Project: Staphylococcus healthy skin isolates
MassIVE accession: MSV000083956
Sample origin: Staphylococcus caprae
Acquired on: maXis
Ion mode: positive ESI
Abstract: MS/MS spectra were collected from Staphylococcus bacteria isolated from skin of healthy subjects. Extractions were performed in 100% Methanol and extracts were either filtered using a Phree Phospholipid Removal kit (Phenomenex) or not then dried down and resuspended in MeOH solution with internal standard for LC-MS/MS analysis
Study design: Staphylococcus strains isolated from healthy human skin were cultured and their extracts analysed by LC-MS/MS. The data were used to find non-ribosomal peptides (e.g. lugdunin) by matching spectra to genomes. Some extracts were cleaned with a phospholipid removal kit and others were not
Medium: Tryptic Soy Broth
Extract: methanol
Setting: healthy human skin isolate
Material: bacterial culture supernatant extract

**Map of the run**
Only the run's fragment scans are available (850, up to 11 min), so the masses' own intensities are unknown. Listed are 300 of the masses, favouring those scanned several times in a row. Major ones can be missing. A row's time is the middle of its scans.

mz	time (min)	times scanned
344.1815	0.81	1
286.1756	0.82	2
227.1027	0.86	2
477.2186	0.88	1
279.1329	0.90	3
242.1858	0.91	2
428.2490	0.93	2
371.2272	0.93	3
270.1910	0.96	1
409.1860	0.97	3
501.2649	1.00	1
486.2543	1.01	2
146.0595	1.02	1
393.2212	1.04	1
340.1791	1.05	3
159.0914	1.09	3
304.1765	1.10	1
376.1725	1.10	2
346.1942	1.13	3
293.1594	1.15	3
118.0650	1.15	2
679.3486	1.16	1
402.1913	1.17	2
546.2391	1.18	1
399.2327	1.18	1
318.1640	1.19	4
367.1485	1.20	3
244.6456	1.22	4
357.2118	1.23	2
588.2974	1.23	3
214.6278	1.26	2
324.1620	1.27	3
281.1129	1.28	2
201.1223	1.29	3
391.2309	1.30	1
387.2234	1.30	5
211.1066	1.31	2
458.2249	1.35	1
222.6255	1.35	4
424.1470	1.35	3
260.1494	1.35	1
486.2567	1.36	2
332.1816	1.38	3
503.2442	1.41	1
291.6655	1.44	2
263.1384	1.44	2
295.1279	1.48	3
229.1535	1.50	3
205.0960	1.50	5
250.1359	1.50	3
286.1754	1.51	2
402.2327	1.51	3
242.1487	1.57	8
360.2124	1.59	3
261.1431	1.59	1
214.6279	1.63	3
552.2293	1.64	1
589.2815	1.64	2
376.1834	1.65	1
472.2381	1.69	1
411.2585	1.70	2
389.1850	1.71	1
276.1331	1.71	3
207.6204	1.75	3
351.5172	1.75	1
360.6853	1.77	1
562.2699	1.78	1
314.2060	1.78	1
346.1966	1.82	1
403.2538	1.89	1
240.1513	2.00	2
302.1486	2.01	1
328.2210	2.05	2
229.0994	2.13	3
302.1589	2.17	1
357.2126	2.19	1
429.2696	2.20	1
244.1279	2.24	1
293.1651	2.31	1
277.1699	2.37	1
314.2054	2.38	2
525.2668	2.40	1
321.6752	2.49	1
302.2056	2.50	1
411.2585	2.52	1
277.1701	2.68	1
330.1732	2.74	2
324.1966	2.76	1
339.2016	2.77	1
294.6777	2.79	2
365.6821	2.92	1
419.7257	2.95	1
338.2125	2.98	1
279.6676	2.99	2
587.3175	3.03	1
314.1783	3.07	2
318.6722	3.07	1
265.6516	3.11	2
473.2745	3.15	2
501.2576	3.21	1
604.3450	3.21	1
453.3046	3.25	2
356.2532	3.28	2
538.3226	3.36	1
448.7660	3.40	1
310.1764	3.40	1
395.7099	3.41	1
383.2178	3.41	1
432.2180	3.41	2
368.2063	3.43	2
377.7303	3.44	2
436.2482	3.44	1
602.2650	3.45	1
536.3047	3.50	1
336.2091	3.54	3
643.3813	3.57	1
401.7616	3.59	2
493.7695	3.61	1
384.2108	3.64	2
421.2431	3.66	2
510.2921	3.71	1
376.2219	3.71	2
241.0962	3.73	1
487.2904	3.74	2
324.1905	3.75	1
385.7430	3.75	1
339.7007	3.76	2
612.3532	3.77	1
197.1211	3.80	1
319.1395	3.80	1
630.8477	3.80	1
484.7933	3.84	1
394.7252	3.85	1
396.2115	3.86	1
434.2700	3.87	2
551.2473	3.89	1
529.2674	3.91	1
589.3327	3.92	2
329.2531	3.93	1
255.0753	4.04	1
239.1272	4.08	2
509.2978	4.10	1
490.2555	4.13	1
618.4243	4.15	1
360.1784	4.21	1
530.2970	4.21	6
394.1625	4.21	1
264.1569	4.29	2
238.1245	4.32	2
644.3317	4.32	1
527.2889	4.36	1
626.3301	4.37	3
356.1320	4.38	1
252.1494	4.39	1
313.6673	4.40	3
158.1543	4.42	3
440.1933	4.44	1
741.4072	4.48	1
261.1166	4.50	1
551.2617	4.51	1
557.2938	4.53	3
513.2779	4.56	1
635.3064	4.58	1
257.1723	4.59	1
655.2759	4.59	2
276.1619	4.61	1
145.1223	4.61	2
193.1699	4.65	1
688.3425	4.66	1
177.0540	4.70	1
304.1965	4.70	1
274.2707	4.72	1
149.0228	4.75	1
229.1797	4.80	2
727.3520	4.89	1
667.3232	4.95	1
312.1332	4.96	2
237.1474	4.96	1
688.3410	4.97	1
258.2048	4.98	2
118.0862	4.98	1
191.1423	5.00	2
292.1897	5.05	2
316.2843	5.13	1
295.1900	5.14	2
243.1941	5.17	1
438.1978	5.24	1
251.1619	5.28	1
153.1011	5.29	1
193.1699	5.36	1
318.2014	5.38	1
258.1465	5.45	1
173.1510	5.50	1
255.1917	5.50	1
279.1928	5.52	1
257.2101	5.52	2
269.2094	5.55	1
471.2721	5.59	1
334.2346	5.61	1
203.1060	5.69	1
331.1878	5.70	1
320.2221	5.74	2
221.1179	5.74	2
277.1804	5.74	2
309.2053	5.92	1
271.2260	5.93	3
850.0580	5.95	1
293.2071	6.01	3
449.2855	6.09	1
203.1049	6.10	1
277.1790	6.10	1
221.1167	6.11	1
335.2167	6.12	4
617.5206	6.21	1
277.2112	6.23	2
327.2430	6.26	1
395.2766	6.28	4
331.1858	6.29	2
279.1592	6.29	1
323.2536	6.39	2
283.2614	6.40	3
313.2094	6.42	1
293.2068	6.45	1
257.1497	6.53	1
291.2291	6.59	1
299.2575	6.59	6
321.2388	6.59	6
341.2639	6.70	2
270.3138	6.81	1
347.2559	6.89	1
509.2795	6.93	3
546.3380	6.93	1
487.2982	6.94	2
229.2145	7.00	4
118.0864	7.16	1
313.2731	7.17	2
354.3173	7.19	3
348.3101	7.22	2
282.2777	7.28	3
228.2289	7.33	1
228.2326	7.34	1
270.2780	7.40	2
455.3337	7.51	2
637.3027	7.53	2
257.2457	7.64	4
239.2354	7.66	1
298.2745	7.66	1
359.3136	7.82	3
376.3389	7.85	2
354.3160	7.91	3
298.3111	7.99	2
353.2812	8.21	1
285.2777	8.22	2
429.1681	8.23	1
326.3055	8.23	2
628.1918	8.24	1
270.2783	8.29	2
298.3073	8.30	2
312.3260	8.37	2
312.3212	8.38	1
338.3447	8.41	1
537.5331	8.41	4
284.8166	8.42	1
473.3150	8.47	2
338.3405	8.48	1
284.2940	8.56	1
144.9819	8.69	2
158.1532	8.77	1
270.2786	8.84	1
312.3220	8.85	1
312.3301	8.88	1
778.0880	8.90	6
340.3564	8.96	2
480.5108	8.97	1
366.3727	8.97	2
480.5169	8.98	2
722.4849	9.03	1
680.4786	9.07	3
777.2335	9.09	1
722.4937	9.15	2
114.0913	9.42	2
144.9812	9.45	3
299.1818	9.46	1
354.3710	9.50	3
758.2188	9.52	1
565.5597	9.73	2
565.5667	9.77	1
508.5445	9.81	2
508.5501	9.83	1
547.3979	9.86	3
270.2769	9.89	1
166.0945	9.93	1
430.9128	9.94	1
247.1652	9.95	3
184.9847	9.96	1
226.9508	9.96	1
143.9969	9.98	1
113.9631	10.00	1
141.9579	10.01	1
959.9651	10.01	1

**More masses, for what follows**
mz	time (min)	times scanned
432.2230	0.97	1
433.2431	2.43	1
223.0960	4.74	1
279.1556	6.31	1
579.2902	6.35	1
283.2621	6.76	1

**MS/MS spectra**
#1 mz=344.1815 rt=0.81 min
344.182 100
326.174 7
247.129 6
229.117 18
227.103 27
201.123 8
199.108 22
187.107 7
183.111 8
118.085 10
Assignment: Tentatively Pro-Glu-Val, CC(C)C(NC(=O)C(CCC(=O)O)NC(=O)C1CCCN1)C(=O)O or a related isomer (C15H25N3O6, [M+H]+).
Fragment ions: 344.182 = C15H26N3O6+ precursor; 326.174 = C15H24N3O5+; 247.129 = C10H19N2O5+; 229.117 = C10H17N2O4+; 227.103 = C10H15N2O4+; 201.123 = C9H17N2O3+; 199.108 = C9H15N2O3+; 187.107 = C8H15N2O3+; 183.111 = C9H15N2O2+; 118.085 = C5H12NO2+

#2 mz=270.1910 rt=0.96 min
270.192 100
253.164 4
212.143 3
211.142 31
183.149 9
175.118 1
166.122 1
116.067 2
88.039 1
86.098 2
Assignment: Tentatively cyclo(L-Leu-Arg), CC(C)CC1NC(=O)C(CCCNC(=N)N)NC1=O or a related isomer (C12H23N5O2, [M+H]+). Likely class: Carboxylic acids and derivatives.
Ranked candidates for C12H23N5O2 [M+H]+: cyclo(L-Leu-Arg), CC(C)CC1NC(=O)C(CCCNC(=N)N)NC1=O (0.36); CCC(C)C1NC(=O)C(CCCNC(=N)N)NC1=O (in silico) (0.08); not listed (0.56)
Fragment ions: 270.192 = C12H24N5O2+ precursor; 253.164 = C12H21N4O2+; 183.149 = C10H19N2O+; 166.122 = C10H16NO+

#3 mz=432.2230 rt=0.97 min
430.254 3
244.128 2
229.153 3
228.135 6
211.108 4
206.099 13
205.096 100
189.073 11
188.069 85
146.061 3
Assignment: Tentatively CC(C)CC(NC(=O)C(N)CC(N)=O)C(=O)NC(Cc1c[nH]c2ccccc12)C(=O)O or a related isomer (C21H29N5O5, [M+H]+). Likely class: Polypeptides.
Ranked candidates for C21H29N5O5 [M+H]+: CC(C)CC(NC(=O)C(N)CC(N)=O)C(=O)NC(Cc1c[nH]c2ccccc12)C(=O)O (0.23); CCC(C)C(NC(=O)C(N)CC(N)=O)C(=O)NC(Cc1c[nH]c2ccccc12)C(=O)O (0.07); not listed (0.70)
Fragment ions: 228.135 = C10H18N3O3+; 205.096 = C11H13N2O2+; 188.069 = C11H10NO2+

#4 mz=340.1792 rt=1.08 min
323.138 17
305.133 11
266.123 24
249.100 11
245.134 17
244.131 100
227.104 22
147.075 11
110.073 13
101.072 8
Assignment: Tentatively Alogliptin, Cn1c(=O)cc(N2CCCC(N)C2)n(Cc2ccccc2C#N)c1=O or a related isomer (C18H21N5O2, [M+H]+). A better scan would help confirm this.
Ranked candidates for C18H21N5O2 [M+H]+: Alogliptin, Cn1c(=O)cc(N2CCCC(N)C2)n(Cc2ccccc2C#N)c1=O (0.31); not listed (0.69)
Fragment ions: 249.100 = C16H13N2O+; 244.131 = C15H18NO2+; 227.104 = C15H15O2+; 101.072 = C4H9N2O+

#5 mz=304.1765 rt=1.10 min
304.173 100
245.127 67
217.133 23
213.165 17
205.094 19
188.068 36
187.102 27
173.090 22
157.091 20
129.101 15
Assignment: Tentatively N=C(N)NCCCC1NC(=O)C(Cc2ccccc2)NC1=O or a related isomer (C15H21N5O2, [M+H]+). A better scan would help confirm this.
Fragment ions: 304.173 = C15H22N5O2+ precursor; 245.127 = C14H17N2O2+; 217.133 = C13H17N2O+; 129.101 = C6H13N2O+

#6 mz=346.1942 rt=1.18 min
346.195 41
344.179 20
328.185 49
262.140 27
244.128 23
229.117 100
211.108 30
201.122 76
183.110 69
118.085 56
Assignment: Tentatively Glu-Val-Val, CC(C)C(NC(=O)C(NC(=O)C(N)CCC(=O)O)C(C)C)C(=O)O or a related isomer (C15H27N3O6, [M+H]+).
Ranked candidates for C15H27N3O6 [M+H]+: Glu-Val-Val, CC(C)C(NC(=O)C(NC(=O)C(N)CCC(=O)O)C(C)C)C(=O)O (0.36); not listed (0.64)
Fragment ions: 346.195 = C15H28N3O6+ precursor; 328.185 = C15H26N3O5+; 262.140 = C10H20N3O5+; 244.128 = C10H18N3O4+; 229.117 = C10H17N2O4+; 211.108 = C10H15N2O3+; 201.122 = C9H17N2O3+; 118.085 = C5H12NO2+

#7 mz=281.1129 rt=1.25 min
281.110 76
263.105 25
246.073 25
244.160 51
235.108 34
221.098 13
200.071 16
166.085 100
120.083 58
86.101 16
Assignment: Tentatively Asp-Phe, NC(CC(=O)O)C(=O)NC(Cc1ccccc1)C(=O)O or a related isomer (C13H16N2O5, [M+H]+).

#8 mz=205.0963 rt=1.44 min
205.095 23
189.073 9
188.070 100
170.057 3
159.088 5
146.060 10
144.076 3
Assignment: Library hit: Tryptophan; C11H12N2O2; [M+H]+; NC(Cc1c[nH]c2ccccc12)C(=O)O. The spectrum does not separate it from O=C(O)CNCc1c[nH]c2ccccc12.
Fragment ions: 205.095 = C11H13N2O2+ precursor; 188.070 = C11H10NO2+; 146.060 = C9H8NO+

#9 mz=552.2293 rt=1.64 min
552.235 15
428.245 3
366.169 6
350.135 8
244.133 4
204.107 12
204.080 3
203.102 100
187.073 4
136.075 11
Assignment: Tentatively CC(NC(=O)C(N)CC(=O)O)C(=O)NC(Cc1ccc(O)cc1)C(=O)N1CCCC1C(=O)NC(CO)C(=O)O or a related isomer (C24H33N5O10, [M+H]+).
Fragment ions: 552.235 = C24H34N5O10+ precursor; 203.102 = C8H15N2O4+; 136.075 = C8H10NO+

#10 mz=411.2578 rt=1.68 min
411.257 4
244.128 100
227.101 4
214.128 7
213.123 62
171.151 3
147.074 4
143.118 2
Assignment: Likely CC(C)C(N)C(=O)NC(C(=O)N1CCCC1C(=O)N1CCCC1C(=O)O)C(C)C or a close isomer (C20H34N4O5, [M+H]+). Likely class: Polypeptides.
Fragment ions: 411.257 = C20H35N4O5+ precursor; 244.128 = C10H18N3O4+; 213.123 = C10H17N2O3+

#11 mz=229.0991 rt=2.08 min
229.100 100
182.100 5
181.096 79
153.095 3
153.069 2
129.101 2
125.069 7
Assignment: Tentatively cyclo(methionylpropyl), CSCCC1NC(=O)C2CCCN2C1=O or a related isomer (C10H16N2O2S, [M+H]+).
Fragment ions: 229.100 = C10H17N2O2S+ precursor; 181.096 = C9H13N2O2+

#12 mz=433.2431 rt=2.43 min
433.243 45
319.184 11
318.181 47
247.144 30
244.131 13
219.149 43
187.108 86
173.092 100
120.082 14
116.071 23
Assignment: Tentatively CC(NC(=O)C(NC(=O)C(N)Cc1ccccc1)C(C)C)C(=O)N1CCCC1C(=O)O or a related isomer (C22H32N4O5, [M+H]+).
Ranked candidates for C22H32N4O5 [M+H]+: CC(NC(=O)C(NC(=O)C(N)Cc1ccccc1)C(C)C)C(=O)N1CCCC1C(=O)O (0.38); not listed (0.62)
Fragment ions: 433.243 = C22H33N4O5+ precursor; 318.181 = C17H24N3O3+; 247.144 = C14H19N2O2+; 219.149 = C13H19N2O+; 187.108 = C8H15N2O3+; 173.092 = C7H13N2O3+; 120.082 = C8H10N+; 116.071 = C5H10NO2+

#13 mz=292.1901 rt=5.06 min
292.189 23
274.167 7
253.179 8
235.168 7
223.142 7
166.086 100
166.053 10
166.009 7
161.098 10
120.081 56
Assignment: [M+H]+ of C17H25NO3; best candidate, uncertain: Phe-C8:0, CCCCCCCC(=O)NC(Cc1ccccc1)C(=O)O. Likely class: Carboxylic acids and derivatives.
Ranked candidates for C17H25NO3 [M+H]+: Phe-C8:0, CCCCCCCC(=O)NC(Cc1ccccc1)C(=O)O (0.59); not listed (0.41)
Fragment ions: 292.189 = C17H26NO3+ precursor; 253.179 = C15H25O3+; 235.168 = C15H23O2+; 166.086 = C9H12NO2+; 161.098 = C11H13O+; 120.081 = C8H10N+

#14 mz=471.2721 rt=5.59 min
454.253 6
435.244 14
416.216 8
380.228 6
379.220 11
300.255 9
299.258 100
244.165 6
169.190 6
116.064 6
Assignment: Probably LPG 15:0, C21H43O9P, as [M+H]+.
Fragment ions: 379.220 = C18H36O6P+; 299.258 = C18H35O3+

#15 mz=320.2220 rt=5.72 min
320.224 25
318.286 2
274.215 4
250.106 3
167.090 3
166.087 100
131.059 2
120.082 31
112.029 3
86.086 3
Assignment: [M+H]+ of C19H29NO3, probably Phe-C10:0, CCCCCCCCCC(=O)NC(Cc1ccccc1)C(=O)O.
Ranked candidates for C19H29NO3 [M+H]+: Phe-C10:0, CCCCCCCCCC(=O)NC(Cc1ccccc1)C(=O)O (0.75); not listed (0.25)
Fragment ions: 320.224 = C19H30NO3+ precursor; 274.215 = C18H28NO+; 166.087 = C9H12NO2+ (piece *NC(Cc1ccccc1)C(=O)O); 120.082 = C8H10N+ phenylalanine immonium

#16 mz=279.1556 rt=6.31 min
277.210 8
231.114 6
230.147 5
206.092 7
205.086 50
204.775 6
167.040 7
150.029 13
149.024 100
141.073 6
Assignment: Tentatively Dibutyl phthalate, CCCCOC(=O)c1ccccc1C(=O)OCCCC or a related isomer (C16H22O4, [M+H]+). A better scan would help confirm this.
Ranked candidates for C16H22O4 [M+H]+: Dibutyl phthalate, CCCCOC(=O)c1ccccc1C(=O)OCCCC (0.31); Diisobutyl phthalate, CC(C)COC(=O)c1ccccc1C(=O)OCC(C)C (0.03); Butyl isobutyl phthalate, CCCCOC(=O)c1ccccc1C(=O)OCC(C)C (0.03); not listed (0.63)
Fragment ions: 205.086 = C12H13O3+; 149.024 = C8H5O3+

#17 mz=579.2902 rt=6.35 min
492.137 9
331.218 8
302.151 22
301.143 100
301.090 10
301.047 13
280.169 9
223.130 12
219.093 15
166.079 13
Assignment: Elutes with scan 16, and together they fit one molecule, C16H22O4, as [M+H]+ there and [2M+Na]+ here. Tentatively Dibutyl phthalate, CCCCOC(=O)c1ccccc1C(=O)OCCCC or a related isomer (C16H22O4, [2M+Na]+). This ion alone may not settle the call.

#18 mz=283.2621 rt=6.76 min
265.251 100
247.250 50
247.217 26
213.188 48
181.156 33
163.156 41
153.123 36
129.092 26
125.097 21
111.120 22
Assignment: A weak lead: FA 18:1, C18H34O2, [M+H]+. Much of the strong signal is not assigned to this ion.

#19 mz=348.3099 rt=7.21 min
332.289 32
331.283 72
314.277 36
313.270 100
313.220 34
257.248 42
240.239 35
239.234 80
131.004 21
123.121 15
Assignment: Probably MG 16:0, C19H38O4, as [M+NH4]+.
Fragment ions: 331.283 = C19H39O4+; 313.270 = C19H37O3+; 257.248 = C16H33O2+; 239.234 = C16H31O+

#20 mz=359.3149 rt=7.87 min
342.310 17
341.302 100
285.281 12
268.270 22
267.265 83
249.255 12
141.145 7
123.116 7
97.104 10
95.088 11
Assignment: A weak lead: MG 18:0, C21H42O4, [M+H]+.
Fragment ions: 341.302 = C21H41O3+; 285.281 = C18H37O2+; 267.265 = C18H35O+; 249.255 = C18H33+; 123.116 = C9H15+

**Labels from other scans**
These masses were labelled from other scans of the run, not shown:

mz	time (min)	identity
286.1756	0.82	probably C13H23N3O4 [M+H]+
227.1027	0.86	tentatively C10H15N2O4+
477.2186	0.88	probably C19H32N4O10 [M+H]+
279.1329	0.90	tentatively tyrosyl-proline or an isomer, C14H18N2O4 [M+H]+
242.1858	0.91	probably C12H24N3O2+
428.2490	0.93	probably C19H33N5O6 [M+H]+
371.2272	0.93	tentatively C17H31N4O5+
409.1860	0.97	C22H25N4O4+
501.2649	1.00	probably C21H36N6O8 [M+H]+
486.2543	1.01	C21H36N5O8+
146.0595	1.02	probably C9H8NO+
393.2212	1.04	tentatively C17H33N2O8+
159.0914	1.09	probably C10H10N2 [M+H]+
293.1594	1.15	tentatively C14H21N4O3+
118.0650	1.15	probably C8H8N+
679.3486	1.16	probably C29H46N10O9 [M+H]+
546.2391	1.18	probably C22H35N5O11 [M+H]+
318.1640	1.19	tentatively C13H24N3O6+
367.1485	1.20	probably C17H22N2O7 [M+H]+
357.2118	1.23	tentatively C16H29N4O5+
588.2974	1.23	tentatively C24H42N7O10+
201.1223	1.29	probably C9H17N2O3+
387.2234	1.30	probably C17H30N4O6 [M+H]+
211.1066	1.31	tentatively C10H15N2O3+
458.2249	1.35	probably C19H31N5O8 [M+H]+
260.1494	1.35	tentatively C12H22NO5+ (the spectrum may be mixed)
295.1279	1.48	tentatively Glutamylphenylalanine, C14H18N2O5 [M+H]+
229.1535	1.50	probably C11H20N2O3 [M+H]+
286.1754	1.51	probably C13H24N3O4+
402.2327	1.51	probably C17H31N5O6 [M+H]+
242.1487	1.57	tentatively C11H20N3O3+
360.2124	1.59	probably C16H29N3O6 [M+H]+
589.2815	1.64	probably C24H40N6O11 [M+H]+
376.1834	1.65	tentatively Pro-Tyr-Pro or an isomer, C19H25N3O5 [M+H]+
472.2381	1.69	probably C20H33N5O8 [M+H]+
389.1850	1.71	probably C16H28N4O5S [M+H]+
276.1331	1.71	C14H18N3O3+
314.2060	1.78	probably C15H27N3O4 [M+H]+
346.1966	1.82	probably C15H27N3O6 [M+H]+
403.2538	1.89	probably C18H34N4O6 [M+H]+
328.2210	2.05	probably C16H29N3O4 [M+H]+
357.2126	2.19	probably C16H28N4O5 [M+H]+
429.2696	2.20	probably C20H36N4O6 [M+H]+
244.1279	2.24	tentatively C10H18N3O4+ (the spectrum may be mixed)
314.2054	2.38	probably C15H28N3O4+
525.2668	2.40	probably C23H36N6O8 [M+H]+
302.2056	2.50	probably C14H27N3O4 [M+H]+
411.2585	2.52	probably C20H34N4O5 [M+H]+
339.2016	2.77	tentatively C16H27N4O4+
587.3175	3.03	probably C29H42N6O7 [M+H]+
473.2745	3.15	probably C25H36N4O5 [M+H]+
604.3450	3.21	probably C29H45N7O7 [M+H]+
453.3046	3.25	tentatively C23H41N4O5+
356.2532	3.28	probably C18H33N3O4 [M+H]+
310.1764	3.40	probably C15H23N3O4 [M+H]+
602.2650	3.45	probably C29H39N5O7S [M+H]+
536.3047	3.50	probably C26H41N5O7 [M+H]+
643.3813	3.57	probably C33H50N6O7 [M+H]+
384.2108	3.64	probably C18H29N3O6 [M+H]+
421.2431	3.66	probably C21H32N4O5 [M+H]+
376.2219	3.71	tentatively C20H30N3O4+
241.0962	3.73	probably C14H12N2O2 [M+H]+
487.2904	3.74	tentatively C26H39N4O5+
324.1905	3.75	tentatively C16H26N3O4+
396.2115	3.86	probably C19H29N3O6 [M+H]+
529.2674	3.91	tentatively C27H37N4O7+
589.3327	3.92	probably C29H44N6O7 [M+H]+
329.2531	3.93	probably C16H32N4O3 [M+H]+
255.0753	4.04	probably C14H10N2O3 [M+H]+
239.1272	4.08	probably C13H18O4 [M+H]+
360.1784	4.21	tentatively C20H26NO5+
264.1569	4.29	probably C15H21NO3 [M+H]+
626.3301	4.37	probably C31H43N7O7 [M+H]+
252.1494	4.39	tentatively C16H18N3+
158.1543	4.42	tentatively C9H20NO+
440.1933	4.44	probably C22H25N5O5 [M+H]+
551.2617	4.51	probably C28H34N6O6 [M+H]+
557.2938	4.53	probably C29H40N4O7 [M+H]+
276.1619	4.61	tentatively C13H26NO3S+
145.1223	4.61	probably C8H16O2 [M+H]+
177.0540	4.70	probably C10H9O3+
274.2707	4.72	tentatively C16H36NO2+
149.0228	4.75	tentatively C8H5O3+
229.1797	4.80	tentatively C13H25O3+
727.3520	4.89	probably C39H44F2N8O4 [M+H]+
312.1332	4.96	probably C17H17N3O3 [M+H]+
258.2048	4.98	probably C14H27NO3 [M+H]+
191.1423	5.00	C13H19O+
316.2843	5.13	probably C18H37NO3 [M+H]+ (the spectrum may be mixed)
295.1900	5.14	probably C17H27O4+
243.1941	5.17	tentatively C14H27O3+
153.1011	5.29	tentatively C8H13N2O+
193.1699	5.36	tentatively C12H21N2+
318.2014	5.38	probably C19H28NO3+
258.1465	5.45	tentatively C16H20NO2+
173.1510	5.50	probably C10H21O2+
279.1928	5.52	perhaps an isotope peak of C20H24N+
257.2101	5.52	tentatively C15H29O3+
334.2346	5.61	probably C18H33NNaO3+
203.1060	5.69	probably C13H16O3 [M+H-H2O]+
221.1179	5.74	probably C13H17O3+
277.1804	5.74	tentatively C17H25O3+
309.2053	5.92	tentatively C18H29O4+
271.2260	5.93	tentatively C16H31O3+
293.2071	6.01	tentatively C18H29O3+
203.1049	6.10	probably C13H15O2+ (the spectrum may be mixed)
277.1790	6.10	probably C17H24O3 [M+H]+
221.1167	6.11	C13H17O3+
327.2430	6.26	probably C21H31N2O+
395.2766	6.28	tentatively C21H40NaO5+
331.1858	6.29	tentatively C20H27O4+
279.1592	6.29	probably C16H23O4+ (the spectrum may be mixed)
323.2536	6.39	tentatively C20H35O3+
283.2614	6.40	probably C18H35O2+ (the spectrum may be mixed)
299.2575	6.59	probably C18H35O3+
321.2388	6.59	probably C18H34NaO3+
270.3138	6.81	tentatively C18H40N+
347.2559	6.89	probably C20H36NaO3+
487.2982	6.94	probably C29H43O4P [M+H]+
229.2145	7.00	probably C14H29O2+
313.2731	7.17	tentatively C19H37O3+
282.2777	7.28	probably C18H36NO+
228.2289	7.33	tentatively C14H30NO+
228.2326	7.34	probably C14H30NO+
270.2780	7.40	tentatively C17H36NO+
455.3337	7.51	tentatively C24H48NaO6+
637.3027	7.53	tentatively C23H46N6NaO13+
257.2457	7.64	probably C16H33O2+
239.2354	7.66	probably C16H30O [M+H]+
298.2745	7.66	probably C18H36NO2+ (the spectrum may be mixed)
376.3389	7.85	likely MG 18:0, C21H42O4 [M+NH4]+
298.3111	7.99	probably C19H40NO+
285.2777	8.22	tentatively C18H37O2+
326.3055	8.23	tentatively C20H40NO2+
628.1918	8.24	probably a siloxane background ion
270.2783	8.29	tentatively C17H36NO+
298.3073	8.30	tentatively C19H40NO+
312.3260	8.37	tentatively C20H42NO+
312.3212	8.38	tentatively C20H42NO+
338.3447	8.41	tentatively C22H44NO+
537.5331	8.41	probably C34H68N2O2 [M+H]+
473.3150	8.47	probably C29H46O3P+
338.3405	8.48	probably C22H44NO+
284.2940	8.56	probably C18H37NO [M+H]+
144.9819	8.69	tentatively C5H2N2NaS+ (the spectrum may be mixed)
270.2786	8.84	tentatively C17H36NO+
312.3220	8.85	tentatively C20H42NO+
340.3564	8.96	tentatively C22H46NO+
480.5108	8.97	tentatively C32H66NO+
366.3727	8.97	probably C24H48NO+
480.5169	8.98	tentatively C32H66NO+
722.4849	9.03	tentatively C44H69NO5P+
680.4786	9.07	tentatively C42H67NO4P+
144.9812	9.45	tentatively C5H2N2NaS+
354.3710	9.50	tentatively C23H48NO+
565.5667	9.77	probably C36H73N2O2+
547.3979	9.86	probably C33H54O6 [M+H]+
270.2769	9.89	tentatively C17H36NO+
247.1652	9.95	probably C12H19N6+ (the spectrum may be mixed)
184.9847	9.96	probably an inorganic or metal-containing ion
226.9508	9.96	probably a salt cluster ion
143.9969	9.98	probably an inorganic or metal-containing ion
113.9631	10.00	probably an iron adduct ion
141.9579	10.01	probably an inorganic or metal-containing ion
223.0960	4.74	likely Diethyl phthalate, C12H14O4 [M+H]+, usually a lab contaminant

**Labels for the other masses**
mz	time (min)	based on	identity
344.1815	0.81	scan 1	tentatively Pro-Glu-Val or an isomer, C15H25N3O6 [M+H]+
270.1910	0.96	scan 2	tentatively cyclo(L-Leu-Arg) or an isomer, C12H23N5O2 [M+H]+
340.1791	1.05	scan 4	tentatively Alogliptin or an isomer, C18H21N5O2 [M+H]+
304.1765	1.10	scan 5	tentatively N=C(N)NCCCC1NC(=O)C(Cc2ccccc2)NC1=O or an isomer, C15H21N5O2 [M+H]+
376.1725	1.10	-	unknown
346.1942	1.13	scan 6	tentatively Glu-Val-Val or an isomer, C15H27N3O6 [M+H]+
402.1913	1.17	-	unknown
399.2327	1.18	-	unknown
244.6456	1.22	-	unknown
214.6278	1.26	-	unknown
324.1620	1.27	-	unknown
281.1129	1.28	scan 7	tentatively Asp-Phe or an isomer, C13H16N2O5 [M+H]+
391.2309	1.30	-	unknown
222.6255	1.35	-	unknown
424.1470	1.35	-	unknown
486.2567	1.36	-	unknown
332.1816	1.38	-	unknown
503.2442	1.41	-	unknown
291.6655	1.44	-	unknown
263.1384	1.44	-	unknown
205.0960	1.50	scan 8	putatively Tryptophan or an isomer, C11H12N2O2 [M+H]+
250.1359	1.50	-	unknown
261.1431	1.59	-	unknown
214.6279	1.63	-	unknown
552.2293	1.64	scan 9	tentatively CC(NC(=O)C(N)CC(=O)O)C(=O)NC(Cc1ccc(O)cc1)C(=O)N1CCCC1C(=O)NC(CO)C(=O)O or an isomer, C24H33N5O10 [M+H]+
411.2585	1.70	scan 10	likely CC(C)C(N)C(=O)NC(C(=O)N1CCCC1C(=O)N1CCCC1C(=O)O)C(C)C or an isomer, C20H34N4O5 [M+H]+
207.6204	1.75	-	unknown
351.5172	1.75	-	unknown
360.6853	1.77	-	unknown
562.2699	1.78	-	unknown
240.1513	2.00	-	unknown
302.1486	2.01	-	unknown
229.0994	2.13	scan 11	tentatively cyclo(methionylpropyl) or an isomer, C10H16N2O2S [M+H]+
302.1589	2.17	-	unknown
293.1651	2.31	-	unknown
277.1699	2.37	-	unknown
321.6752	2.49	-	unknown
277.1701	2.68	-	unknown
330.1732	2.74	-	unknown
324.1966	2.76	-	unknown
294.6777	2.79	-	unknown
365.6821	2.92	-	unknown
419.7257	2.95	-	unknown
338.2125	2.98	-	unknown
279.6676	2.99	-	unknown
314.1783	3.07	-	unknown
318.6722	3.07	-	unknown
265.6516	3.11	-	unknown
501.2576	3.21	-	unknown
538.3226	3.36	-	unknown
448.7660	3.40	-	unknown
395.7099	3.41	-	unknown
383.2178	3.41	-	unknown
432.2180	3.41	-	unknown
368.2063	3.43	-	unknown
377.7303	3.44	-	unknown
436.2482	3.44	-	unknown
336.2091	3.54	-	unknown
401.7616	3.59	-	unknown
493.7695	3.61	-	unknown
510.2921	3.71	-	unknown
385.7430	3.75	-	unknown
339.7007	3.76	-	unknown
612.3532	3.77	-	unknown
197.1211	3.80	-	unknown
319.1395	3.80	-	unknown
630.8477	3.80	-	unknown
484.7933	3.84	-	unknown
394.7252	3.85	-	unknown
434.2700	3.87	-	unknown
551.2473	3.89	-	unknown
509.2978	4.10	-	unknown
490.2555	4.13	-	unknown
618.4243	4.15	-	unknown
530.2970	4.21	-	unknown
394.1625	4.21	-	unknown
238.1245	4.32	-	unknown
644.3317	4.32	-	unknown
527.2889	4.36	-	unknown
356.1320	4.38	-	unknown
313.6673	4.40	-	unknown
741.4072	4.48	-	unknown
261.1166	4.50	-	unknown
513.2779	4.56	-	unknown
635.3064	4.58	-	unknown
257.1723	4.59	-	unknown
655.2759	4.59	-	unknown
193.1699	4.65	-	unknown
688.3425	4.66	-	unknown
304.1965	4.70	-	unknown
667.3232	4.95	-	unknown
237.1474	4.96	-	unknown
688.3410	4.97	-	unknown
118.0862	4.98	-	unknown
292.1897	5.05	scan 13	tentatively Phe-C8:0, C17H25NO3 [M+H]+
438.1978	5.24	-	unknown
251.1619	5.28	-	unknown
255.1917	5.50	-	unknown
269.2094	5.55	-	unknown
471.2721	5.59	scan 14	likely LPG 15:0, C21H43O9P [M+H]+
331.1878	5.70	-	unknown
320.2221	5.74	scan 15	likely Phe-C10:0, C19H29NO3 [M+H]+
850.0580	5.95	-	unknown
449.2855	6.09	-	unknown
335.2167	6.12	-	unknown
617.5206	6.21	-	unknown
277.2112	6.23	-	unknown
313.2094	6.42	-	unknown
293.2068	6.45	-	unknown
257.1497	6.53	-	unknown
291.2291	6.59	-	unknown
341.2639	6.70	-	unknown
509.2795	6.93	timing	probably [M+Na]+ of the molecule that gives 487.2982 (C29H43O4P)
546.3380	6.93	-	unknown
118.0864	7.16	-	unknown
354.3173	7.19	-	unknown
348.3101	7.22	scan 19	likely MG 16:0, C19H38O4 [M+NH4]+
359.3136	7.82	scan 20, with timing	probably [M+H]+ of the molecule that gives 376.3389 (likely MG 18:0)
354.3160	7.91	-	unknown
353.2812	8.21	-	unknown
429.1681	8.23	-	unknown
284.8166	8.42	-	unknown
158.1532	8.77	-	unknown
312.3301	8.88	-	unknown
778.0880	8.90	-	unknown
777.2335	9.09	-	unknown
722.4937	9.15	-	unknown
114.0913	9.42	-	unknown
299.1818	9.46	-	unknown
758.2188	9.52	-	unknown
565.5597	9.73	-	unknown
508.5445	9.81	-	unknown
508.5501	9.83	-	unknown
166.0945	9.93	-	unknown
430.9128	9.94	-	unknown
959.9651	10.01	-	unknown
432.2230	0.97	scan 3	tentatively CC(C)CC(NC(=O)C(N)CC(N)=O)C(=O)NC(Cc1c[nH]c2ccccc12)C(=O)O or an isomer, C21H29N5O5 [M+H]+
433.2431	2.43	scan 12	tentatively CC(NC(=O)C(NC(=O)C(N)Cc1ccccc1)C(C)C)C(=O)N1CCCC1C(=O)O or an isomer, C22H32N4O5 [M+H]+
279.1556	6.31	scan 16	tentatively Dibutyl phthalate or an isomer, C16H22O4 [M+H]+, usually a lab contaminant
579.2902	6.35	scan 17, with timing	probably [2M+Na]+ of the molecule that gives 279.1556 (tentatively Dibutyl phthalate or an isomer), usually a lab contaminant
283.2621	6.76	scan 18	tentatively FA 18:1, C18H34O2 [M+H]+ (the spectrum may be mixed)

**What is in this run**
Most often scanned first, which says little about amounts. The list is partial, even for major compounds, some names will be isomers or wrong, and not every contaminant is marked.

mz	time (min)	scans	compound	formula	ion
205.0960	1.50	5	putatively Tryptophan or an isomer	C11H12N2O2	[M+H]+
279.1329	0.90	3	tentatively tyrosyl-proline or an isomer	C14H18N2O4	[M+H]+
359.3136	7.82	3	likely MG 18:0	C21H42O4	probably [M+H]+
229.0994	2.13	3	tentatively cyclo(methionylpropyl) or an isomer	C10H16N2O2S	[M+H]+
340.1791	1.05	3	tentatively Alogliptin or an isomer	C18H21N5O2	[M+H]+
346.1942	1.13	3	tentatively Glu-Val-Val or an isomer	C15H27N3O6	[M+H]+
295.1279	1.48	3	tentatively Glutamylphenylalanine	C14H18N2O5	[M+H]+
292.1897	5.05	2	tentatively Phe-C8:0	C17H25NO3	[M+H]+
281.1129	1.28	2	tentatively Asp-Phe or an isomer	C13H16N2O5	[M+H]+
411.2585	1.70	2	likely CC(C)C(N)C(=O)NC(C(=O)N1CCCC1C(=O)N1CCCC1C(=O)O)C(C)C or an isomer	C20H34N4O5	[M+H]+
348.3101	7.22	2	likely MG 16:0	C19H38O4	[M+NH4]+
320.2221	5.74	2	likely Phe-C10:0	C19H29NO3	[M+H]+
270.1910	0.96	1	tentatively cyclo(L-Leu-Arg) or an isomer	C12H23N5O2	[M+H]+
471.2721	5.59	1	likely LPG 15:0	C21H43O9P	[M+H]+
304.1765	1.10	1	tentatively N=C(N)NCCCC1NC(=O)C(Cc2ccccc2)NC1=O or an isomer	C15H21N5O2	[M+H]+
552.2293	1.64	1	tentatively CC(NC(=O)C(N)CC(=O)O)C(=O)NC(Cc1ccc(O)cc1)C(=O)N1CCCC1C(=O)NC(CO)C(=O)O or an isomer	C24H33N5O10	[M+H]+
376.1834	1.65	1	tentatively Pro-Tyr-Pro or an isomer	C19H25N3O5	[M+H]+
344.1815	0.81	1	tentatively Pro-Glu-Val or an isomer	C15H25N3O6	[M+H]+
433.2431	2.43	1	tentatively CC(NC(=O)C(NC(=O)C(N)Cc1ccccc1)C(C)C)C(=O)N1CCCC1C(=O)O or an isomer	C22H32N4O5	[M+H]+
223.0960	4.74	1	likely Diethyl phthalate, usually a lab contaminant	C12H14O4	[M+H]+
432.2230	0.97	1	tentatively CC(C)CC(NC(=O)C(N)CC(N)=O)C(=O)NC(Cc1c[nH]c2ccccc12)C(=O)O or an isomer	C21H29N5O5	[M+H]+
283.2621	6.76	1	tentatively FA 18:1 (the spectrum may be mixed)	C18H34O2	[M+H]+
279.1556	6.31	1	tentatively Dibutyl phthalate or an isomer, usually a lab contaminant	C16H22O4	[M+H]+